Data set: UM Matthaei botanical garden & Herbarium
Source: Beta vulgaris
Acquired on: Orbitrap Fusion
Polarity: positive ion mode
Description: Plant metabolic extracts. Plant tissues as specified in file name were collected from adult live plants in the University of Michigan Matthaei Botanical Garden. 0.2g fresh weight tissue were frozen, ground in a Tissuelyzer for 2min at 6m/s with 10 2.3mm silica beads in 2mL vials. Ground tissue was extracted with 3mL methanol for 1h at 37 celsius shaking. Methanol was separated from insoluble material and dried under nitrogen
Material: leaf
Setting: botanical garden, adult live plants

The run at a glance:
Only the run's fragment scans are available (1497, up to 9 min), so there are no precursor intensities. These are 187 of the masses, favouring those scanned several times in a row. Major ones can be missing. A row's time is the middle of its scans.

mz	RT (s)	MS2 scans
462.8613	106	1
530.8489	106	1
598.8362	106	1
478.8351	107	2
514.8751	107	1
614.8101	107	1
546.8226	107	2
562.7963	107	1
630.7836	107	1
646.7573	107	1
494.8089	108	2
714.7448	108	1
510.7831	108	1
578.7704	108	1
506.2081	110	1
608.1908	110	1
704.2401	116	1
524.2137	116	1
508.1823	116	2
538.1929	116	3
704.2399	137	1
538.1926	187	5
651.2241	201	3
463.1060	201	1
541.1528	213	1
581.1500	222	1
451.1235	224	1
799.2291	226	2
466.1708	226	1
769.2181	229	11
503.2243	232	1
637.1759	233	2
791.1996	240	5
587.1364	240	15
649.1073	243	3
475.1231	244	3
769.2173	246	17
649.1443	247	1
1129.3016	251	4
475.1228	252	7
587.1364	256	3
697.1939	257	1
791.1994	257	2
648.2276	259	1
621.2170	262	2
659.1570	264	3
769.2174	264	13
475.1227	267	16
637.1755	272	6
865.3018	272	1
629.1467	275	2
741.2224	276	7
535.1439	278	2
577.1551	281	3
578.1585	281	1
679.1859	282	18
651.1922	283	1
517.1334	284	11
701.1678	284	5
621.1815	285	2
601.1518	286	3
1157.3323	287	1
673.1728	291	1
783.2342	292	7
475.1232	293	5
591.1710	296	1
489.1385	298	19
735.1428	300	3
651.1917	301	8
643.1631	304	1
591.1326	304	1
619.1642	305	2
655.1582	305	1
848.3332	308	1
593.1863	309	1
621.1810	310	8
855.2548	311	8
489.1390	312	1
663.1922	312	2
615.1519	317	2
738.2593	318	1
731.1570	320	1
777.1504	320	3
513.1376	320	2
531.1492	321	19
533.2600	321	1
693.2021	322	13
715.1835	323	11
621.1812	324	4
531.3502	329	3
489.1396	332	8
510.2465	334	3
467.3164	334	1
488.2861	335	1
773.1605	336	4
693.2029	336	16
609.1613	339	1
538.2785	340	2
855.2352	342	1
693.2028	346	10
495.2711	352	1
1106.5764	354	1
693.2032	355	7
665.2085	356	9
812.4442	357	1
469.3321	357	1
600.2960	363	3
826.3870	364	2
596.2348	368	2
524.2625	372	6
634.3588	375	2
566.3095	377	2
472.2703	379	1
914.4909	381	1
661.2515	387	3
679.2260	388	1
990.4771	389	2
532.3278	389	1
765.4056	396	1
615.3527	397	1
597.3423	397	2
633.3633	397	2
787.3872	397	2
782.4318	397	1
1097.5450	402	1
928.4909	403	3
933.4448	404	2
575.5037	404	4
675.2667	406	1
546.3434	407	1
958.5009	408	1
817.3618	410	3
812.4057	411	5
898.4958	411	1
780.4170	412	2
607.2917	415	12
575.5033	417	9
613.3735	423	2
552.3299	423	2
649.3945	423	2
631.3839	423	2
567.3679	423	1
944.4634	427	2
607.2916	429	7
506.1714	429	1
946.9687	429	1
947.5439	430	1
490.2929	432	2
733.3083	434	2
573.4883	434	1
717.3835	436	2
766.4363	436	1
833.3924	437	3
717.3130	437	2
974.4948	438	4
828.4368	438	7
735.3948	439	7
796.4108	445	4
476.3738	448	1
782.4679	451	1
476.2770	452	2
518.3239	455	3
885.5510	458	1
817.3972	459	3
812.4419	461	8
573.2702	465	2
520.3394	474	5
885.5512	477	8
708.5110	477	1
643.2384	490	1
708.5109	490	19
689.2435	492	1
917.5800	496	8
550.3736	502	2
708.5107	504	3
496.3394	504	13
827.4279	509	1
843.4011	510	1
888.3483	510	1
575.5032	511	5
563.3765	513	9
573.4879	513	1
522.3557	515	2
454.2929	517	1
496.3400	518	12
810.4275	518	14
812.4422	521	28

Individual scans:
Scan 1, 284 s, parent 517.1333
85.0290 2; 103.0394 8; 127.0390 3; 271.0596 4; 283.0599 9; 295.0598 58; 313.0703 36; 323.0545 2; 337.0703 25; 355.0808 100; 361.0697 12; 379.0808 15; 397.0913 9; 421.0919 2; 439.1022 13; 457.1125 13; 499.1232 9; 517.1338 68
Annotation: Tentatively CC(=O)OCC1OC(c2c(O)cc3oc(-c4ccc(O)cc4)cc(=O)c3c2O)C(OC(C)=O)C(O)C1O or a related isomer (C25H24O12, [M+H]+). Estimated probability 0.52.
Peak formulas, by exact mass: 103.0394 = C4H7O3+; 271.0596 = C15H11O5+; 283.0599 = C16H11O5+; 295.0598 = C17H11O5+; 313.0703 = C17H13O6+; 337.0703 = C19H13O6+; 355.0808 = C19H15O7+; 379.0808 = C21H15O7+; 397.0913 = C21H17O8+; 439.1022 = C23H19O9+; 457.1125 = C23H21O10+; 499.1232 = C25H23O11+; 517.1338 = precursor

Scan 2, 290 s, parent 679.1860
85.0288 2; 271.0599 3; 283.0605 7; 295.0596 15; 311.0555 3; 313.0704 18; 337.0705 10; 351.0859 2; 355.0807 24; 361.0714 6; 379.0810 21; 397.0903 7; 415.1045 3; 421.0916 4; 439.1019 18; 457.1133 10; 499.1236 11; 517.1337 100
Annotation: Likely formula C31H34O17 ([M+H]+, ion C31H35O17+). Estimated probability 0.99. Likely class: Flavonoids.
Peak formulas, by exact mass: 283.0605 = C16H11O5+; 295.0596 = C17H11O5+; 313.0704 = C17H13O6+; 337.0705 = C19H13O6+; 355.0807 = C19H15O7+; 361.0714 = C21H13O6+; 379.0810 = C21H15O7+; 397.0903 = C21H17O8+; 421.0916 = C23H17O8+; 439.1019 = C23H19O9+; 457.1133 = C23H21O10+; 499.1236 = C25H23O11+; 517.1337 = C25H25O12+

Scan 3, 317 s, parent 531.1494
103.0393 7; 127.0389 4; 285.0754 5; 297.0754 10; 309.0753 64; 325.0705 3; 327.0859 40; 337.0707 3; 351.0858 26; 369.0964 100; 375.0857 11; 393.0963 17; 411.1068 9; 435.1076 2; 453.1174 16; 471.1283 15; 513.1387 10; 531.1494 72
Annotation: Likely formula C26H26O12 ([M+H]+, ion C26H27O12+). Estimated probability 1.00. Likely class: Flavonoids.
Peak formulas, by exact mass: 103.0393 = C4H7O3+; 285.0754 = C16H13O5+; 297.0754 = C17H13O5+; 309.0753 = C18H13O5+; 327.0859 = C18H15O6+; 351.0858 = C20H15O6+; 369.0964 = C20H17O7+; 393.0963 = C22H17O7+; 411.1068 = C22H19O8+; 453.1174 = C24H21O9+; 471.1283 = C24H23O10+; 513.1387 = C26H25O11+; 531.1494 = precursor

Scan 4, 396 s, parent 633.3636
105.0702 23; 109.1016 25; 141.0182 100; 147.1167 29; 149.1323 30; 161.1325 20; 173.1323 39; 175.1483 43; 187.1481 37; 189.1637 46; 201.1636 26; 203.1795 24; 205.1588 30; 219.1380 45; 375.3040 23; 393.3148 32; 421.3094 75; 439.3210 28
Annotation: Tentatively C=C1CCC2(C(=O)O)CCC3(C)C(=CCC4C5(C)CCC(OC6OC(C(=O)O)C(O)C(O)C6O)C(C)(CO)C5CCC43C)C2C1 or a related isomer (C35H52O10, [M+H]+). Estimated probability 0.50.
Peak formulas, by exact mass: 105.0702 = C8H9+; 109.1016 = C8H13+; 141.0182 = C6H5O4+; 147.1167 = C11H15+; 149.1323 = C11H17+; 161.1325 = C12H17+; 173.1323 = C13H17+; 175.1483 = C13H19+; 187.1481 = C14H19+; 189.1637 = C14H21+; 201.1636 = C15H21+; 203.1795 = C15H23+; 205.1588 = C14H21O+; 219.1380 = C14H19O2+; 375.3040 = C28H39+; 393.3148 = C28H41O+; 421.3094 = C29H41O2+; 439.3210 = C29H43O3+

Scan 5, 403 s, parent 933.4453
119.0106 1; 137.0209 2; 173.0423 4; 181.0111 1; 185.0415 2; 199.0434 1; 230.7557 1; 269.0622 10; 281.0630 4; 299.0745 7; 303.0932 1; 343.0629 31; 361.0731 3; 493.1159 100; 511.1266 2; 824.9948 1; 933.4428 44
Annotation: Tentatively CC1(C)CCC2C(=O)CC3(C)C(=CCC4C5(C)CCC(OC6OC(C(=O)O)C(O)C(OC7OCC(O)C(O)C7O)C6OC6OC(CO)C(O)C(O)C6O)C(C)(C=O)C5CCC43C)C2C1 or a related isomer (C46H70O18, [M+Na]+). Estimated probability 0.51.
Chance of each structure for C46H70O18 [M+Na]+: 18% CC1(C)CCC2C(=O)CC3(C)C(=CCC4C5(C)CCC(OC6OC(C(=O)O)C(O)C(OC7OCC(O)C(O)C7O)C6OC6OC(CO)C(O)C(O)C6O)C(C)(C=O)C5CCC43C)C2C1; 82% other
Peak formulas, by exact mass: 269.0622 = C10H14NaO7+; 281.0630 = C11H14NaO7+; 299.0745 = C11H16NaO8+; 343.0629 = C12H16NaO10+; 933.4428 = precursor

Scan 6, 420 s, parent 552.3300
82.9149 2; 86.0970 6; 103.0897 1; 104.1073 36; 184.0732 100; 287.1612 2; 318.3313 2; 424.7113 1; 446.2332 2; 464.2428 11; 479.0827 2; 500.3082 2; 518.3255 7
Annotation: A weak lead: LPC 18:2;O2, C26H50NO9P, [M+H]+. Estimated probability 0.89.
Peak formulas, by exact mass: 86.0970 = C5H12N+; 104.1073 = C5H14NO+; 184.0732 = C5H15NO4P+; 464.2428 = C21H39NO8P+

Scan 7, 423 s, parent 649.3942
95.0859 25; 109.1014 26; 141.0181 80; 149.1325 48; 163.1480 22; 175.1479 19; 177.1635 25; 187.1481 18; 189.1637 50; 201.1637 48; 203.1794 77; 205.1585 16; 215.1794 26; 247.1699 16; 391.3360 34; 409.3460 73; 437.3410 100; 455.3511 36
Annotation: [M+H]+ of C36H56O10: CC1(C)CCC2(C(=O)O)CCC3(C)C(=CCC4C5(C)CCC(OC6OC(C(=O)O)C(O)C(O)C6O)C(C)(CO)C5CCC43C)C2C1, or an isomer much like it. Estimated probability 0.92. Likely class: Prenol lipids.
Chance of each structure for C36H56O10 [M+H]+: 48% CC1(C)CCC2(C(=O)O)CCC3(C)C(=CCC4C5(C)CCC(OC6OC(C(=O)O)C(O)C(O)C6O)C(C)(CO)C5CCC43C)C2C1; 52% other
Peak formulas, by exact mass: 95.0859 = C7H11+; 109.1014 = C8H13+; 141.0181 = C6H5O4+; 149.1325 = C11H17+; 163.1480 = C12H19+; 175.1479 = C13H19+; 177.1635 = C13H21+; 187.1481 = C14H19+; 189.1637 = C14H21+; 201.1637 = C15H21+; 203.1794 = C15H23+; 205.1585 = C14H21O+; 215.1794 = C16H23+; 247.1699 = C16H23O2+; 391.3360 = C29H43+; 409.3460 = C29H45O+; 437.3410 = C30H45O2+; 455.3511 = C30H47O3+

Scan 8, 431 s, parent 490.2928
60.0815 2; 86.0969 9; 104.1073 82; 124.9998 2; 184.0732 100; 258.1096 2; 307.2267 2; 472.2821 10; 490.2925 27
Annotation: LPC 16:3, C24H44NO7P, [M+H]+; lysophosphatidylcholine by its class-specific fragments.
Peak formulas, by exact mass: 86.0969 = C5H12N+; 104.1073 = C5H14NO+; 184.0732 = C5H15NO4P+; 472.2821 = C24H43NO6P+; 490.2925 = precursor

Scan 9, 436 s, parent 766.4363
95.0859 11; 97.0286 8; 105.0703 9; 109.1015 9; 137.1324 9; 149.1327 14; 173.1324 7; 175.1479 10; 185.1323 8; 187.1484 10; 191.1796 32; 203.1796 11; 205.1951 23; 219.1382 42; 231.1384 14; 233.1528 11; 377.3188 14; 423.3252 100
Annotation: Tentatively Pfaffoside A, CC12CCC3(C(=O)O)C(C1)C1=CCC4C5(C)CCC(OC6OC(C(=O)O)C(O)C(O)C6OC6OCC(O)C(O)C6O)C(C)(C)C5CCC4(C)C1(C)CC23 or a related isomer (C40H60O13, [M+NH4]+). Estimated probability 0.52.
Peak formulas, by exact mass: 95.0859 = C7H11+; 97.0286 = C5H5O2+; 105.0703 = C8H9+; 109.1015 = C8H13+; 137.1324 = C10H17+; 149.1327 = C11H17+; 173.1324 = C13H17+; 175.1479 = C13H19+; 185.1323 = C14H17+; 187.1484 = C14H19+; 191.1796 = C14H23+; 203.1796 = C15H23+; 205.1951 = C15H25+; 219.1382 = C14H19O2+; 231.1384 = C15H19O2+; 233.1528 = C15H21O2+; 377.3188 = C28H41+; 423.3252 = C29H43O2+

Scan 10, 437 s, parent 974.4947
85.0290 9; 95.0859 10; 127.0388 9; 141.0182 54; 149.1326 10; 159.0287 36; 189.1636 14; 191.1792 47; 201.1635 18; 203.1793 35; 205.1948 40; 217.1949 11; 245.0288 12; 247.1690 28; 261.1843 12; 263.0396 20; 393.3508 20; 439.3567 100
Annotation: [M+NH4]+ of C47H72O20: Betavulgaroside III, CC1(C)CCC2(C(=O)OC3OC(CO)C(O)C(O)C3O)CCC3(C)C(=CCC4C5(C)CCC(OC6OC(C(=O)O)C(O)C(OC(OCC(=O)O)C(O)C(=O)O)C6O)C(C)(C)C5CCC43C)C2C1, or an isomer much like it. Estimated probability 0.90. Likely class: Prenol lipids.
Chance of each structure for C47H72O20 [M+NH4]+: 10% Betavulgaroside III, CC1(C)CCC2(C(=O)OC3OC(CO)C(O)C(O)C3O)CCC3(C)C(=CCC4C5(C)CCC(OC6OC(C(=O)O)C(O)C(OC(OCC(=O)O)C(O)C(=O)O)C6O)C(C)(C)C5CCC43C)C2C1; 90% other
Peak formulas, by exact mass: 85.0290 = C4H5O2+; 95.0859 = C7H11+; 127.0388 = C6H7O3+; 141.0182 = C6H5O4+; 149.1326 = C11H17+; 159.0287 = C6H7O5+; 189.1636 = C14H21+; 191.1792 = C14H23+; 201.1635 = C15H21+; 203.1793 = C15H23+; 205.1948 = C15H25+; 217.1949 = C16H25+; 245.0288 = C9H9O8+; 247.1690 = C16H23O2+; 261.1843 = C17H25O2+; 263.0396 = C9H11O9+; 393.3508 = C29H45+; 439.3567 = C30H47O2+

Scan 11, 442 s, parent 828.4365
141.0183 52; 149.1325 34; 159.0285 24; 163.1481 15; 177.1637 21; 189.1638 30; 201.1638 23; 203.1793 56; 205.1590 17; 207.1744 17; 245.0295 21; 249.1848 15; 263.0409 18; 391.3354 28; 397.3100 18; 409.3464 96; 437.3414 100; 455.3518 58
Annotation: Tentatively Betavulgaroside VII, CC1(C)CCC2(C(=O)O)CCC3(C)C(=CCC4C5(C)CCC(OC6OC(C(=O)O)C(O)C(OC(OCC(=O)O)C(O)C(=O)O)C6O)C(C)(CO)C5CCC43C)C2C1 or a related isomer (C41H62O16, [M+NH4]+). Estimated probability 0.51. Likely class: Prenol lipids.
Chance of each structure for C41H62O16 [M+NH4]+: 23% Betavulgaroside VII, CC1(C)CCC2(C(=O)O)CCC3(C)C(=CCC4C5(C)CCC(OC6OC(C(=O)O)C(O)C(OC(OCC(=O)O)C(O)C(=O)O)C6O)C(C)(CO)C5CCC43C)C2C1; 77% other
Peak formulas, by exact mass: 141.0183 = C6H5O4+; 149.1325 = C11H17+; 159.0285 = C6H7O5+; 163.1481 = C12H19+; 177.1637 = C13H21+; 189.1638 = C14H21+; 201.1638 = C15H21+; 203.1793 = C15H23+; 205.1590 = C14H21O+; 207.1744 = C14H23O+; 245.0295 = C9H9O8+; 249.1848 = C16H25O2+; 263.0409 = C9H11O9+; 391.3354 = C29H43+; 397.3100 = C27H41O2+; 409.3464 = C29H45O+; 437.3414 = C30H45O2+; 455.3518 = C30H47O3+

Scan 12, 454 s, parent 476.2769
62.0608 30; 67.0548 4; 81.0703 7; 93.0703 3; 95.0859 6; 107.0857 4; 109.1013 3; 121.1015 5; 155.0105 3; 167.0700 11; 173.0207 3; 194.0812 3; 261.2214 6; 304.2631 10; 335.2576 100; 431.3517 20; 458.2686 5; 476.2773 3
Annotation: lysophosphatidylethanolamine; LPE 18:3; C23H42NO7P; [M+H]+.
Peak formulas, by exact mass: 62.0608 = C2H8NO+; 81.0703 = C6H9+; 95.0859 = C7H11+; 121.1015 = C9H13+; 167.0700 = C9H11O3+; 261.2214 = C18H29O+; 304.2631 = C20H34NO+; 335.2576 = C21H35O3+; 458.2686 = C23H41NO6P+; 476.2773 = precursor

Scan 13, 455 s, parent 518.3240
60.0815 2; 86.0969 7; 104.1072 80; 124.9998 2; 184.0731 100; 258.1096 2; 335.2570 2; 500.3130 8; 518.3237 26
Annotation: Fragments are those of a lysophosphatidylcholine. Mass fits LPC 18:3, C26H48NO7P, as [M+H]+.
Peak formulas, by exact mass: 86.0969 = C5H12N+; 104.1072 = C5H14NO+; 184.0731 = C5H15NO4P+; 500.3130 = C26H47NO6P+; 518.3237 = precursor

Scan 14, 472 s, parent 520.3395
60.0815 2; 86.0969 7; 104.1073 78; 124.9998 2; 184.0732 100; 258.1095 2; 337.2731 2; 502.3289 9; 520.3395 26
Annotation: [M+H]+ of LPC 18:2, C26H50NO7P (rule-based lipid annotation). Double-bond position and branching are not determined.
Peak formulas, by exact mass: 86.0969 = C5H12N+; 104.1073 = C5H14NO+; 184.0732 = C5H15NO4P+; 502.3289 = C26H49NO6P+; 520.3395 = precursor

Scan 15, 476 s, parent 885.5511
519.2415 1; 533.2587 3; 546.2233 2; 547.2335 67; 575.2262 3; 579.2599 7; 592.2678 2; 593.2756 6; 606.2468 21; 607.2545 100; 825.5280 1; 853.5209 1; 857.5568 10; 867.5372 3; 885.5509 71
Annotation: Tentatively Pheophytin-b, C=Cc1c(C)c2cc3nc(c4c5[nH]c(cc6nc(cc1[nH]2)C(C=O)=C6CC)c(C)c5C(=O)C4C(=O)OC)C(CCC(=O)OCC=C(C)CCCC(C)CCCC(C)CCCC(C)C)C3C or a related isomer (C55H72N4O6, [M+H]+). Estimated probability 0.66.
Peak formulas, by exact mass: 547.2335 = C33H31N4O4+; 579.2599 = C34H35N4O5+; 593.2756 = C35H37N4O5+; 606.2468 = C35H34N4O6+•; 607.2545 = C35H35N4O6+; 857.5568 = C54H73N4O5+; 885.5509 = precursor

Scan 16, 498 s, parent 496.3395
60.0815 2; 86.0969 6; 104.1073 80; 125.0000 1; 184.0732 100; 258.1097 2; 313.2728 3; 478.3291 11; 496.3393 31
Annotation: lysophosphatidylcholine; LPC 16:0; C24H50NO7P; [M+H]+.
Peak formulas, by exact mass: 86.0969 = C5H12N+; 104.1073 = C5H14NO+; 184.0732 = C5H15NO4P+; 478.3291 = C24H49NO6P+; 496.3393 = precursor

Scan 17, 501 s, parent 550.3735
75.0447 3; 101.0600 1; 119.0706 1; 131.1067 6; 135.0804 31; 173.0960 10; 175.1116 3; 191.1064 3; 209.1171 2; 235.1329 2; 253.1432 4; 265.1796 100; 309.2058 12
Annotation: Tentatively CCCCOCCOCC(O)COc1ccc(C(C)(C)c2ccc(OCC(O)COCCCC)cc2)cc1 (C31H48O7, [M+NH4]+). Estimated probability 0.65.
Chance of each structure for C31H48O7 [M+NH4]+: 65% CCCCOCCOCC(O)COc1ccc(C(C)(C)c2ccc(OCC(O)COCCCC)cc2)cc1; 3% CC(C)COCCOCC(O)COc1ccc(C(C)(C)c2ccc(OCC(O)COCC(C)C)cc2)cc1 (in silico); 32% other
Peak formulas, by exact mass: 131.1067 = C7H15O2+; 135.0804 = C9H11O+; 173.0960 = C12H13O+; 253.1432 = C14H21O4+; 265.1796 = C16H25O3+; 309.2058 = C18H29O4+

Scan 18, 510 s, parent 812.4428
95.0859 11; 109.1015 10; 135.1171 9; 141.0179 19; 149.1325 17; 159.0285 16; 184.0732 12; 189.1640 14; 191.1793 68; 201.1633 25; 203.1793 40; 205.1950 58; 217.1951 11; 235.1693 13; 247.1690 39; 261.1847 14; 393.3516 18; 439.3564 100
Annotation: Tentatively Betavulgaroside IV, CC1(C)CCC2(C(=O)O)CCC3(C)C(=CCC4C5(C)CCC(OC6OC(C(=O)O)C(O)C(OC(OCC(=O)O)C(O)C(=O)O)C6O)C(C)(C)C5CCC43C)C2C1 or a related isomer (C41H62O15, [M+NH4]+). Estimated probability 0.51. Likely class: Prenol lipids.
Chance of each structure for C41H62O15 [M+NH4]+: 39% Betavulgaroside IV, CC1(C)CCC2(C(=O)O)CCC3(C)C(=CCC4C5(C)CCC(OC6OC(C(=O)O)C(O)C(OC(OCC(=O)O)C(O)C(=O)O)C6O)C(C)(C)C5CCC43C)C2C1; 7% CC1C(OC2OC(C(=O)O)C(O)C(O)C2OC2OC(C(=O)O)C(O)C(O)C2O)CCC2(C)C1CCC1(C)C2CC=C2C3CC(C)(C(=O)O)CCC3(C)CCC21C; 54% other
Peak formulas, by exact mass: 95.0859 = C7H11+; 109.1015 = C8H13+; 135.1171 = C10H15+; 141.0179 = C6H5O4+; 149.1325 = C11H17+; 159.0285 = C6H7O5+; 189.1640 = C14H21+; 191.1793 = C14H23+; 201.1633 = C15H21+; 203.1793 = C15H23+; 205.1950 = C15H25+; 217.1951 = C16H25+; 235.1693 = C15H23O2+; 247.1690 = C16H23O2+; 261.1847 = C17H25O2+; 393.3516 = C29H45+; 439.3564 = C30H47O2+

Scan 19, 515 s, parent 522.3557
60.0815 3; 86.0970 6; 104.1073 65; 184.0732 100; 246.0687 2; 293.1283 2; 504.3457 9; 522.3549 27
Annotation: Lipid: LPC 18:1 (C26H52NO7P, [M+H]+).
Peak formulas, by exact mass: 86.0970 = C5H12N+; 104.1073 = C5H14NO+; 184.0732 = C5H15NO4P+; 504.3457 = C26H51NO6P+; 522.3549 = precursor

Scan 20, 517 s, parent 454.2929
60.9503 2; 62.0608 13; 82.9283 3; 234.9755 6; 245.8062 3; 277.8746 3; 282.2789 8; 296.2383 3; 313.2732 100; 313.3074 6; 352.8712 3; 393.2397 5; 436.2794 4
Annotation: Lipid: LPE 16:0 (C21H44NO7P, [M+H]+).
Peak formulas, by exact mass: 62.0608 = C2H8NO+; 282.2789 = C18H36NO+; 313.2732 = C19H37O3+; 393.2397 = C19H38O6P+

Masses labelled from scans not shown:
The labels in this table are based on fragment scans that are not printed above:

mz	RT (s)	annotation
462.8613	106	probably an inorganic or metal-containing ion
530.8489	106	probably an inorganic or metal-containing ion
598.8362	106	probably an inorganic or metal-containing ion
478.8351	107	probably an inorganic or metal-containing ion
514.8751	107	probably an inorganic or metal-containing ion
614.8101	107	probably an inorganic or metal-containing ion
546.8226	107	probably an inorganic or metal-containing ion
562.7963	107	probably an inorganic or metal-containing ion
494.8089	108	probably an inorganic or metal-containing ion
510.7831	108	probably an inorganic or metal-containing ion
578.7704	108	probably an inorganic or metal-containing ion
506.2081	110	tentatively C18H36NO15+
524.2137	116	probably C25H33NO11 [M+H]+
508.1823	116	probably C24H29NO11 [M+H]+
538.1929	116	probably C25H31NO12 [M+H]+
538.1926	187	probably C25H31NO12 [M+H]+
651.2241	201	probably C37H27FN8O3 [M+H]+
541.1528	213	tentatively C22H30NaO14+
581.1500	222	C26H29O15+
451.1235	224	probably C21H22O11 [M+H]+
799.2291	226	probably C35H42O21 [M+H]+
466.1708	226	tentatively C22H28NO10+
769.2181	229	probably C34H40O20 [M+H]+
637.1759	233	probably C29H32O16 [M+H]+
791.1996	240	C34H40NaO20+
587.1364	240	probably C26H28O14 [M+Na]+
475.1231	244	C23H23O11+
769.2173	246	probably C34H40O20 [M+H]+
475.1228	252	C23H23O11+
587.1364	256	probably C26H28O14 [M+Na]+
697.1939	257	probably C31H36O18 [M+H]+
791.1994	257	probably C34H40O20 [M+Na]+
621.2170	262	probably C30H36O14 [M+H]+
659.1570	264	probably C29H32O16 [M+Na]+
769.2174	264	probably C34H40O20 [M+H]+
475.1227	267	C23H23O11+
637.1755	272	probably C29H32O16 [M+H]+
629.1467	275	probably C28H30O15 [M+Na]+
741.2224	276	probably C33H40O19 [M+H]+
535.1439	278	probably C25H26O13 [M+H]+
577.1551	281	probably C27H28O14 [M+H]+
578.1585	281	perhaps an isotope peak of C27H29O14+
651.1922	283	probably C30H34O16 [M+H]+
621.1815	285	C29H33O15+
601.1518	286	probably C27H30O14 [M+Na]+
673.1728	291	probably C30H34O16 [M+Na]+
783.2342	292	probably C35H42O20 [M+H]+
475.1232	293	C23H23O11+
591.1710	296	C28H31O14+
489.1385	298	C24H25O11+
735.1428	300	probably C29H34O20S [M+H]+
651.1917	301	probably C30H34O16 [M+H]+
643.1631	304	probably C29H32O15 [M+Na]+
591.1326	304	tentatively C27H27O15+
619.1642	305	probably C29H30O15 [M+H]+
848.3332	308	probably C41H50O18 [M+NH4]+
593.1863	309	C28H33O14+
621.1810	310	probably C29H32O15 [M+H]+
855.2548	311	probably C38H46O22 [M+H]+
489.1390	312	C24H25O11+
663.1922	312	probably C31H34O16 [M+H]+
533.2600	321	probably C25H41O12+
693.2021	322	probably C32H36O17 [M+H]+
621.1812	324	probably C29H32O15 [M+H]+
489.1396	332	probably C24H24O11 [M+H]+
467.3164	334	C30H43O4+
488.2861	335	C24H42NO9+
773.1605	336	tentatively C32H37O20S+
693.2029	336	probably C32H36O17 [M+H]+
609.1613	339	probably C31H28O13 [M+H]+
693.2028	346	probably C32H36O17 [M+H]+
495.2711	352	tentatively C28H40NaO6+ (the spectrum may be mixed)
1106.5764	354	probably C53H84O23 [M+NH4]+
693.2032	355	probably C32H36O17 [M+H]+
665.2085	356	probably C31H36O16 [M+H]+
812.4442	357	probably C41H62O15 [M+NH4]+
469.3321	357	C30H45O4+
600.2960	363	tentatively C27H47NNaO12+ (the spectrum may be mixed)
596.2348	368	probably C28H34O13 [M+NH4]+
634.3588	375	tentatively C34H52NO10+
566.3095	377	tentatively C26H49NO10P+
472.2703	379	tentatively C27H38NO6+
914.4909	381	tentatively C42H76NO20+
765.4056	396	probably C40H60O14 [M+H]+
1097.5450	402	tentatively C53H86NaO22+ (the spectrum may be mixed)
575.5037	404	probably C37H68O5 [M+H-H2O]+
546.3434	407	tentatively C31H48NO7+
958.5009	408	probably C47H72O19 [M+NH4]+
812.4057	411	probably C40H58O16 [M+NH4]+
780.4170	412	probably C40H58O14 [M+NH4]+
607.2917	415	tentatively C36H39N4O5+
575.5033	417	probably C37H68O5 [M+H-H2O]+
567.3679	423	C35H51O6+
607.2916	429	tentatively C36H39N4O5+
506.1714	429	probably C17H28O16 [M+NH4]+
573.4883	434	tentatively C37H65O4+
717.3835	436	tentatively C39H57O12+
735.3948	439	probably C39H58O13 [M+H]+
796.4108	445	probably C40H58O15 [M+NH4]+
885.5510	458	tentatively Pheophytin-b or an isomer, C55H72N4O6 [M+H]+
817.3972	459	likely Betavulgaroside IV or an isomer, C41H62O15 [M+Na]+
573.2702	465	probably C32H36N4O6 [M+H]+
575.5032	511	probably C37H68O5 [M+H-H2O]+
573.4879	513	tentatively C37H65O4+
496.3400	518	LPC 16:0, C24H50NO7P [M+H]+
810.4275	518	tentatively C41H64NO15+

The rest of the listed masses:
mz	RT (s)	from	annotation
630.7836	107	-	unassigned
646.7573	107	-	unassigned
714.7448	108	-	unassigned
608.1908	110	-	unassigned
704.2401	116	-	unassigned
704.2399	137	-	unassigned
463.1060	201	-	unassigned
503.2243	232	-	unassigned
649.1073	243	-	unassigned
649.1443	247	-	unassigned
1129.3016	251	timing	probably [2M+H]+ of the molecule that gives 587.1364 (C26H28O14)
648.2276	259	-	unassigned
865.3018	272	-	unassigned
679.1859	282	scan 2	probably C31H34O17 [M+H]+
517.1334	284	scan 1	tentatively CC(=O)OCC1OC(c2c(O)cc3oc(-c4ccc(O)cc4)cc(=O)c3c2O)C(OC(C)=O)C(O)C1O or an isomer, C25H24O12 [M+H]+
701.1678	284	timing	probably [M+Na]+ of the molecule that gives 679.1859 (C31H34O17)
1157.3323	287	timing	probably [2M+H]+ of the molecule that gives 601.1518 (C27H30O14)
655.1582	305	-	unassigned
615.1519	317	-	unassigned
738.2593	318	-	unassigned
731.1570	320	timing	probably [M+K]+ of the molecule that gives 693.2021 (C32H36O17)
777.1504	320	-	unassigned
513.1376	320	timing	probably [M+H-H2O]+ of the molecule that gives 531.1492 (C26H26O12)
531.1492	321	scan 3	probably C26H26O12 [M+H]+
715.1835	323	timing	probably [M+Na]+ of the molecule that gives 693.2021 (C32H36O17)
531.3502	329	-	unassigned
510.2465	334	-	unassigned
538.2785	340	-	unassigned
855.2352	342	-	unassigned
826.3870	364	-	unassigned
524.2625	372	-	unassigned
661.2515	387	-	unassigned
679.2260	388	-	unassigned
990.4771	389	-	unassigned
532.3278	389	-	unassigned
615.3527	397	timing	probably [M+H-H2O]+ of the molecule that gives 633.3633 (C35H52O10)
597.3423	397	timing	probably [M+H-2H2O]+ of the molecule that gives 633.3633 (C35H52O10)
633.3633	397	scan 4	tentatively C=C1CCC2(C(=O)O)CCC3(C)C(=CCC4C5(C)CCC(OC6OC(C(=O)O)C(O)C(O)C6O)C(C)(CO)C5CCC43C)C2C1 or an isomer, C35H52O10 [M+H]+
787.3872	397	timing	probably [M+Na]+ of the molecule that gives 765.4056 (C40H60O14)
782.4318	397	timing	probably [M+NH4]+ of the molecule that gives 765.4056 (C40H60O14)
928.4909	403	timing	probably [M+NH4]+ of the molecule that gives 933.4448 (C46H70O18)
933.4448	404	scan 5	tentatively CC1(C)CCC2C(=O)CC3(C)C(=CCC4C5(C)CCC(OC6OC(C(=O)O)C(O)C(OC7OCC(O)C(O)C7O)C6OC6OC(CO)C(O)C(O)C6O)C(C)(C=O)C5CCC43C)C2C1 or an isomer, C46H70O18 [M+Na]+
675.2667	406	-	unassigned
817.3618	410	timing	probably [M+Na]+ of the molecule that gives 812.4057 (C40H58O16)
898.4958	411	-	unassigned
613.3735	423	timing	probably [M+H-2H2O]+ of the molecule that gives 649.3945 (C36H56O10)
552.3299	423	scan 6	tentatively LPC 18:2;O2, C26H50NO9P [M+H]+
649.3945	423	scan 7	CC1(C)CCC2(C(=O)O)CCC3(C)C(=CCC4C5(C)CCC(OC6OC(C(=O)O)C(O)C(O)C6O)C(C)(CO)C5CCC43C)C2C1 or an isomer, C36H56O10 [M+H]+
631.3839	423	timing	probably [M+H-H2O]+ of the molecule that gives 649.3945 (C36H56O10)
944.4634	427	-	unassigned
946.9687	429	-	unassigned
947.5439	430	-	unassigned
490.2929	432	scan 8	LPC 16:3, C24H44NO7P [M+H]+
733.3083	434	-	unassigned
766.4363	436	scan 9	tentatively Pfaffoside A or an isomer, C40H60O13 [M+NH4]+
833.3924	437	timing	probably [M+Na]+ of the molecule that gives 828.4368 (tentatively Betavulgaroside VII or an isomer)
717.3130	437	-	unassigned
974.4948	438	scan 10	Betavulgaroside III or an isomer, C47H72O20 [M+NH4]+
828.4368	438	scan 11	tentatively Betavulgaroside VII or an isomer, C41H62O16 [M+NH4]+
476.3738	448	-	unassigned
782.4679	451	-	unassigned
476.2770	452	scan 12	LPE 18:3, C23H42NO7P [M+H]+
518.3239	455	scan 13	LPC 18:3, C26H48NO7P [M+H]+
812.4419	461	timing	probably [M+NH4]+ of the molecule that gives 817.3972 (likely Betavulgaroside IV or an isomer)
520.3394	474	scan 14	LPC 18:2, C26H50NO7P [M+H]+
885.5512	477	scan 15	tentatively Pheophytin-b or an isomer, C55H72N4O6 [M+H]+
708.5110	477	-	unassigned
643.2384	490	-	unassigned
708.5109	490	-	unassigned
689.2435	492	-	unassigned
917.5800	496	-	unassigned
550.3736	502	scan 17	tentatively CCCCOCCOCC(O)COc1ccc(C(C)(C)c2ccc(OCC(O)COCCCC)cc2)cc1, C31H48O7 [M+NH4]+, usually a lab contaminant
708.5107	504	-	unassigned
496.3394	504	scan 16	LPC 16:0, C24H50NO7P [M+H]+
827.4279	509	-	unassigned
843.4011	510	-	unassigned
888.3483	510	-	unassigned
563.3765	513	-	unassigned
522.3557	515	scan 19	LPC 18:1, C26H52NO7P [M+H]+
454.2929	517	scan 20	LPE 16:0, C21H44NO7P [M+H]+
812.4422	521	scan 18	tentatively Betavulgaroside IV or an isomer, C41H62O15 [M+NH4]+

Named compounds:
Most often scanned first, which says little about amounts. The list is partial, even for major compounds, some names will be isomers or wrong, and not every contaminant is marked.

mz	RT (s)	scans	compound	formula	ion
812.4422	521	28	tentatively Betavulgaroside IV or an isomer	C41H62O15	[M+NH4]+
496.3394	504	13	LPC 16:0	C24H50NO7P	[M+H]+
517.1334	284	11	tentatively CC(=O)OCC1OC(c2c(O)cc3oc(-c4ccc(O)cc4)cc(=O)c3c2O)C(OC(C)=O)C(O)C1O or an isomer	C25H24O12	[M+H]+
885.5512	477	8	tentatively Pheophytin-b or an isomer	C55H72N4O6	[M+H]+
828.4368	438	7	tentatively Betavulgaroside VII or an isomer	C41H62O16	[M+NH4]+
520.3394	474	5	LPC 18:2	C26H50NO7P	[M+H]+
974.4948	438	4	Betavulgaroside III or an isomer	C47H72O20	[M+NH4]+
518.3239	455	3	LPC 18:3	C26H48NO7P	[M+H]+
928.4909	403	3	tentatively CC1(C)CCC2C(=O)CC3(C)C(=CCC4C5(C)CCC(OC6OC(C(=O)O)C(O)C(OC7OCC(O)C(O)C7O)C6OC6OC(CO)C(O)C(O)C6O)C(C)(C=O)C5CCC43C)C2C1 or an isomer	C46H70O18	probably [M+NH4]+
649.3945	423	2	CC1(C)CCC2(C(=O)O)CCC3(C)C(=CCC4C5(C)CCC(OC6OC(C(=O)O)C(O)C(O)C6O)C(C)(CO)C5CCC43C)C2C1 or an isomer	C36H56O10	[M+H]+
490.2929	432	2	LPC 16:3	C24H44NO7P	[M+H]+
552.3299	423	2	tentatively LPC 18:2;O2	C26H50NO9P	[M+H]+
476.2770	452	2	LPE 18:3	C23H42NO7P	[M+H]+
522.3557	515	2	LPC 18:1	C26H52NO7P	[M+H]+
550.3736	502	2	tentatively CCCCOCCOCC(O)COc1ccc(C(C)(C)c2ccc(OCC(O)COCCCC)cc2)cc1, usually a lab contaminant	C31H48O7	[M+NH4]+
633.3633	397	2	tentatively C=C1CCC2(C(=O)O)CCC3(C)C(=CCC4C5(C)CCC(OC6OC(C(=O)O)C(O)C(O)C6O)C(C)(CO)C5CCC43C)C2C1 or an isomer	C35H52O10	[M+H]+
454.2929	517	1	LPE 16:0	C21H44NO7P	[M+H]+
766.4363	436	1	tentatively Pfaffoside A or an isomer	C40H60O13	[M+NH4]+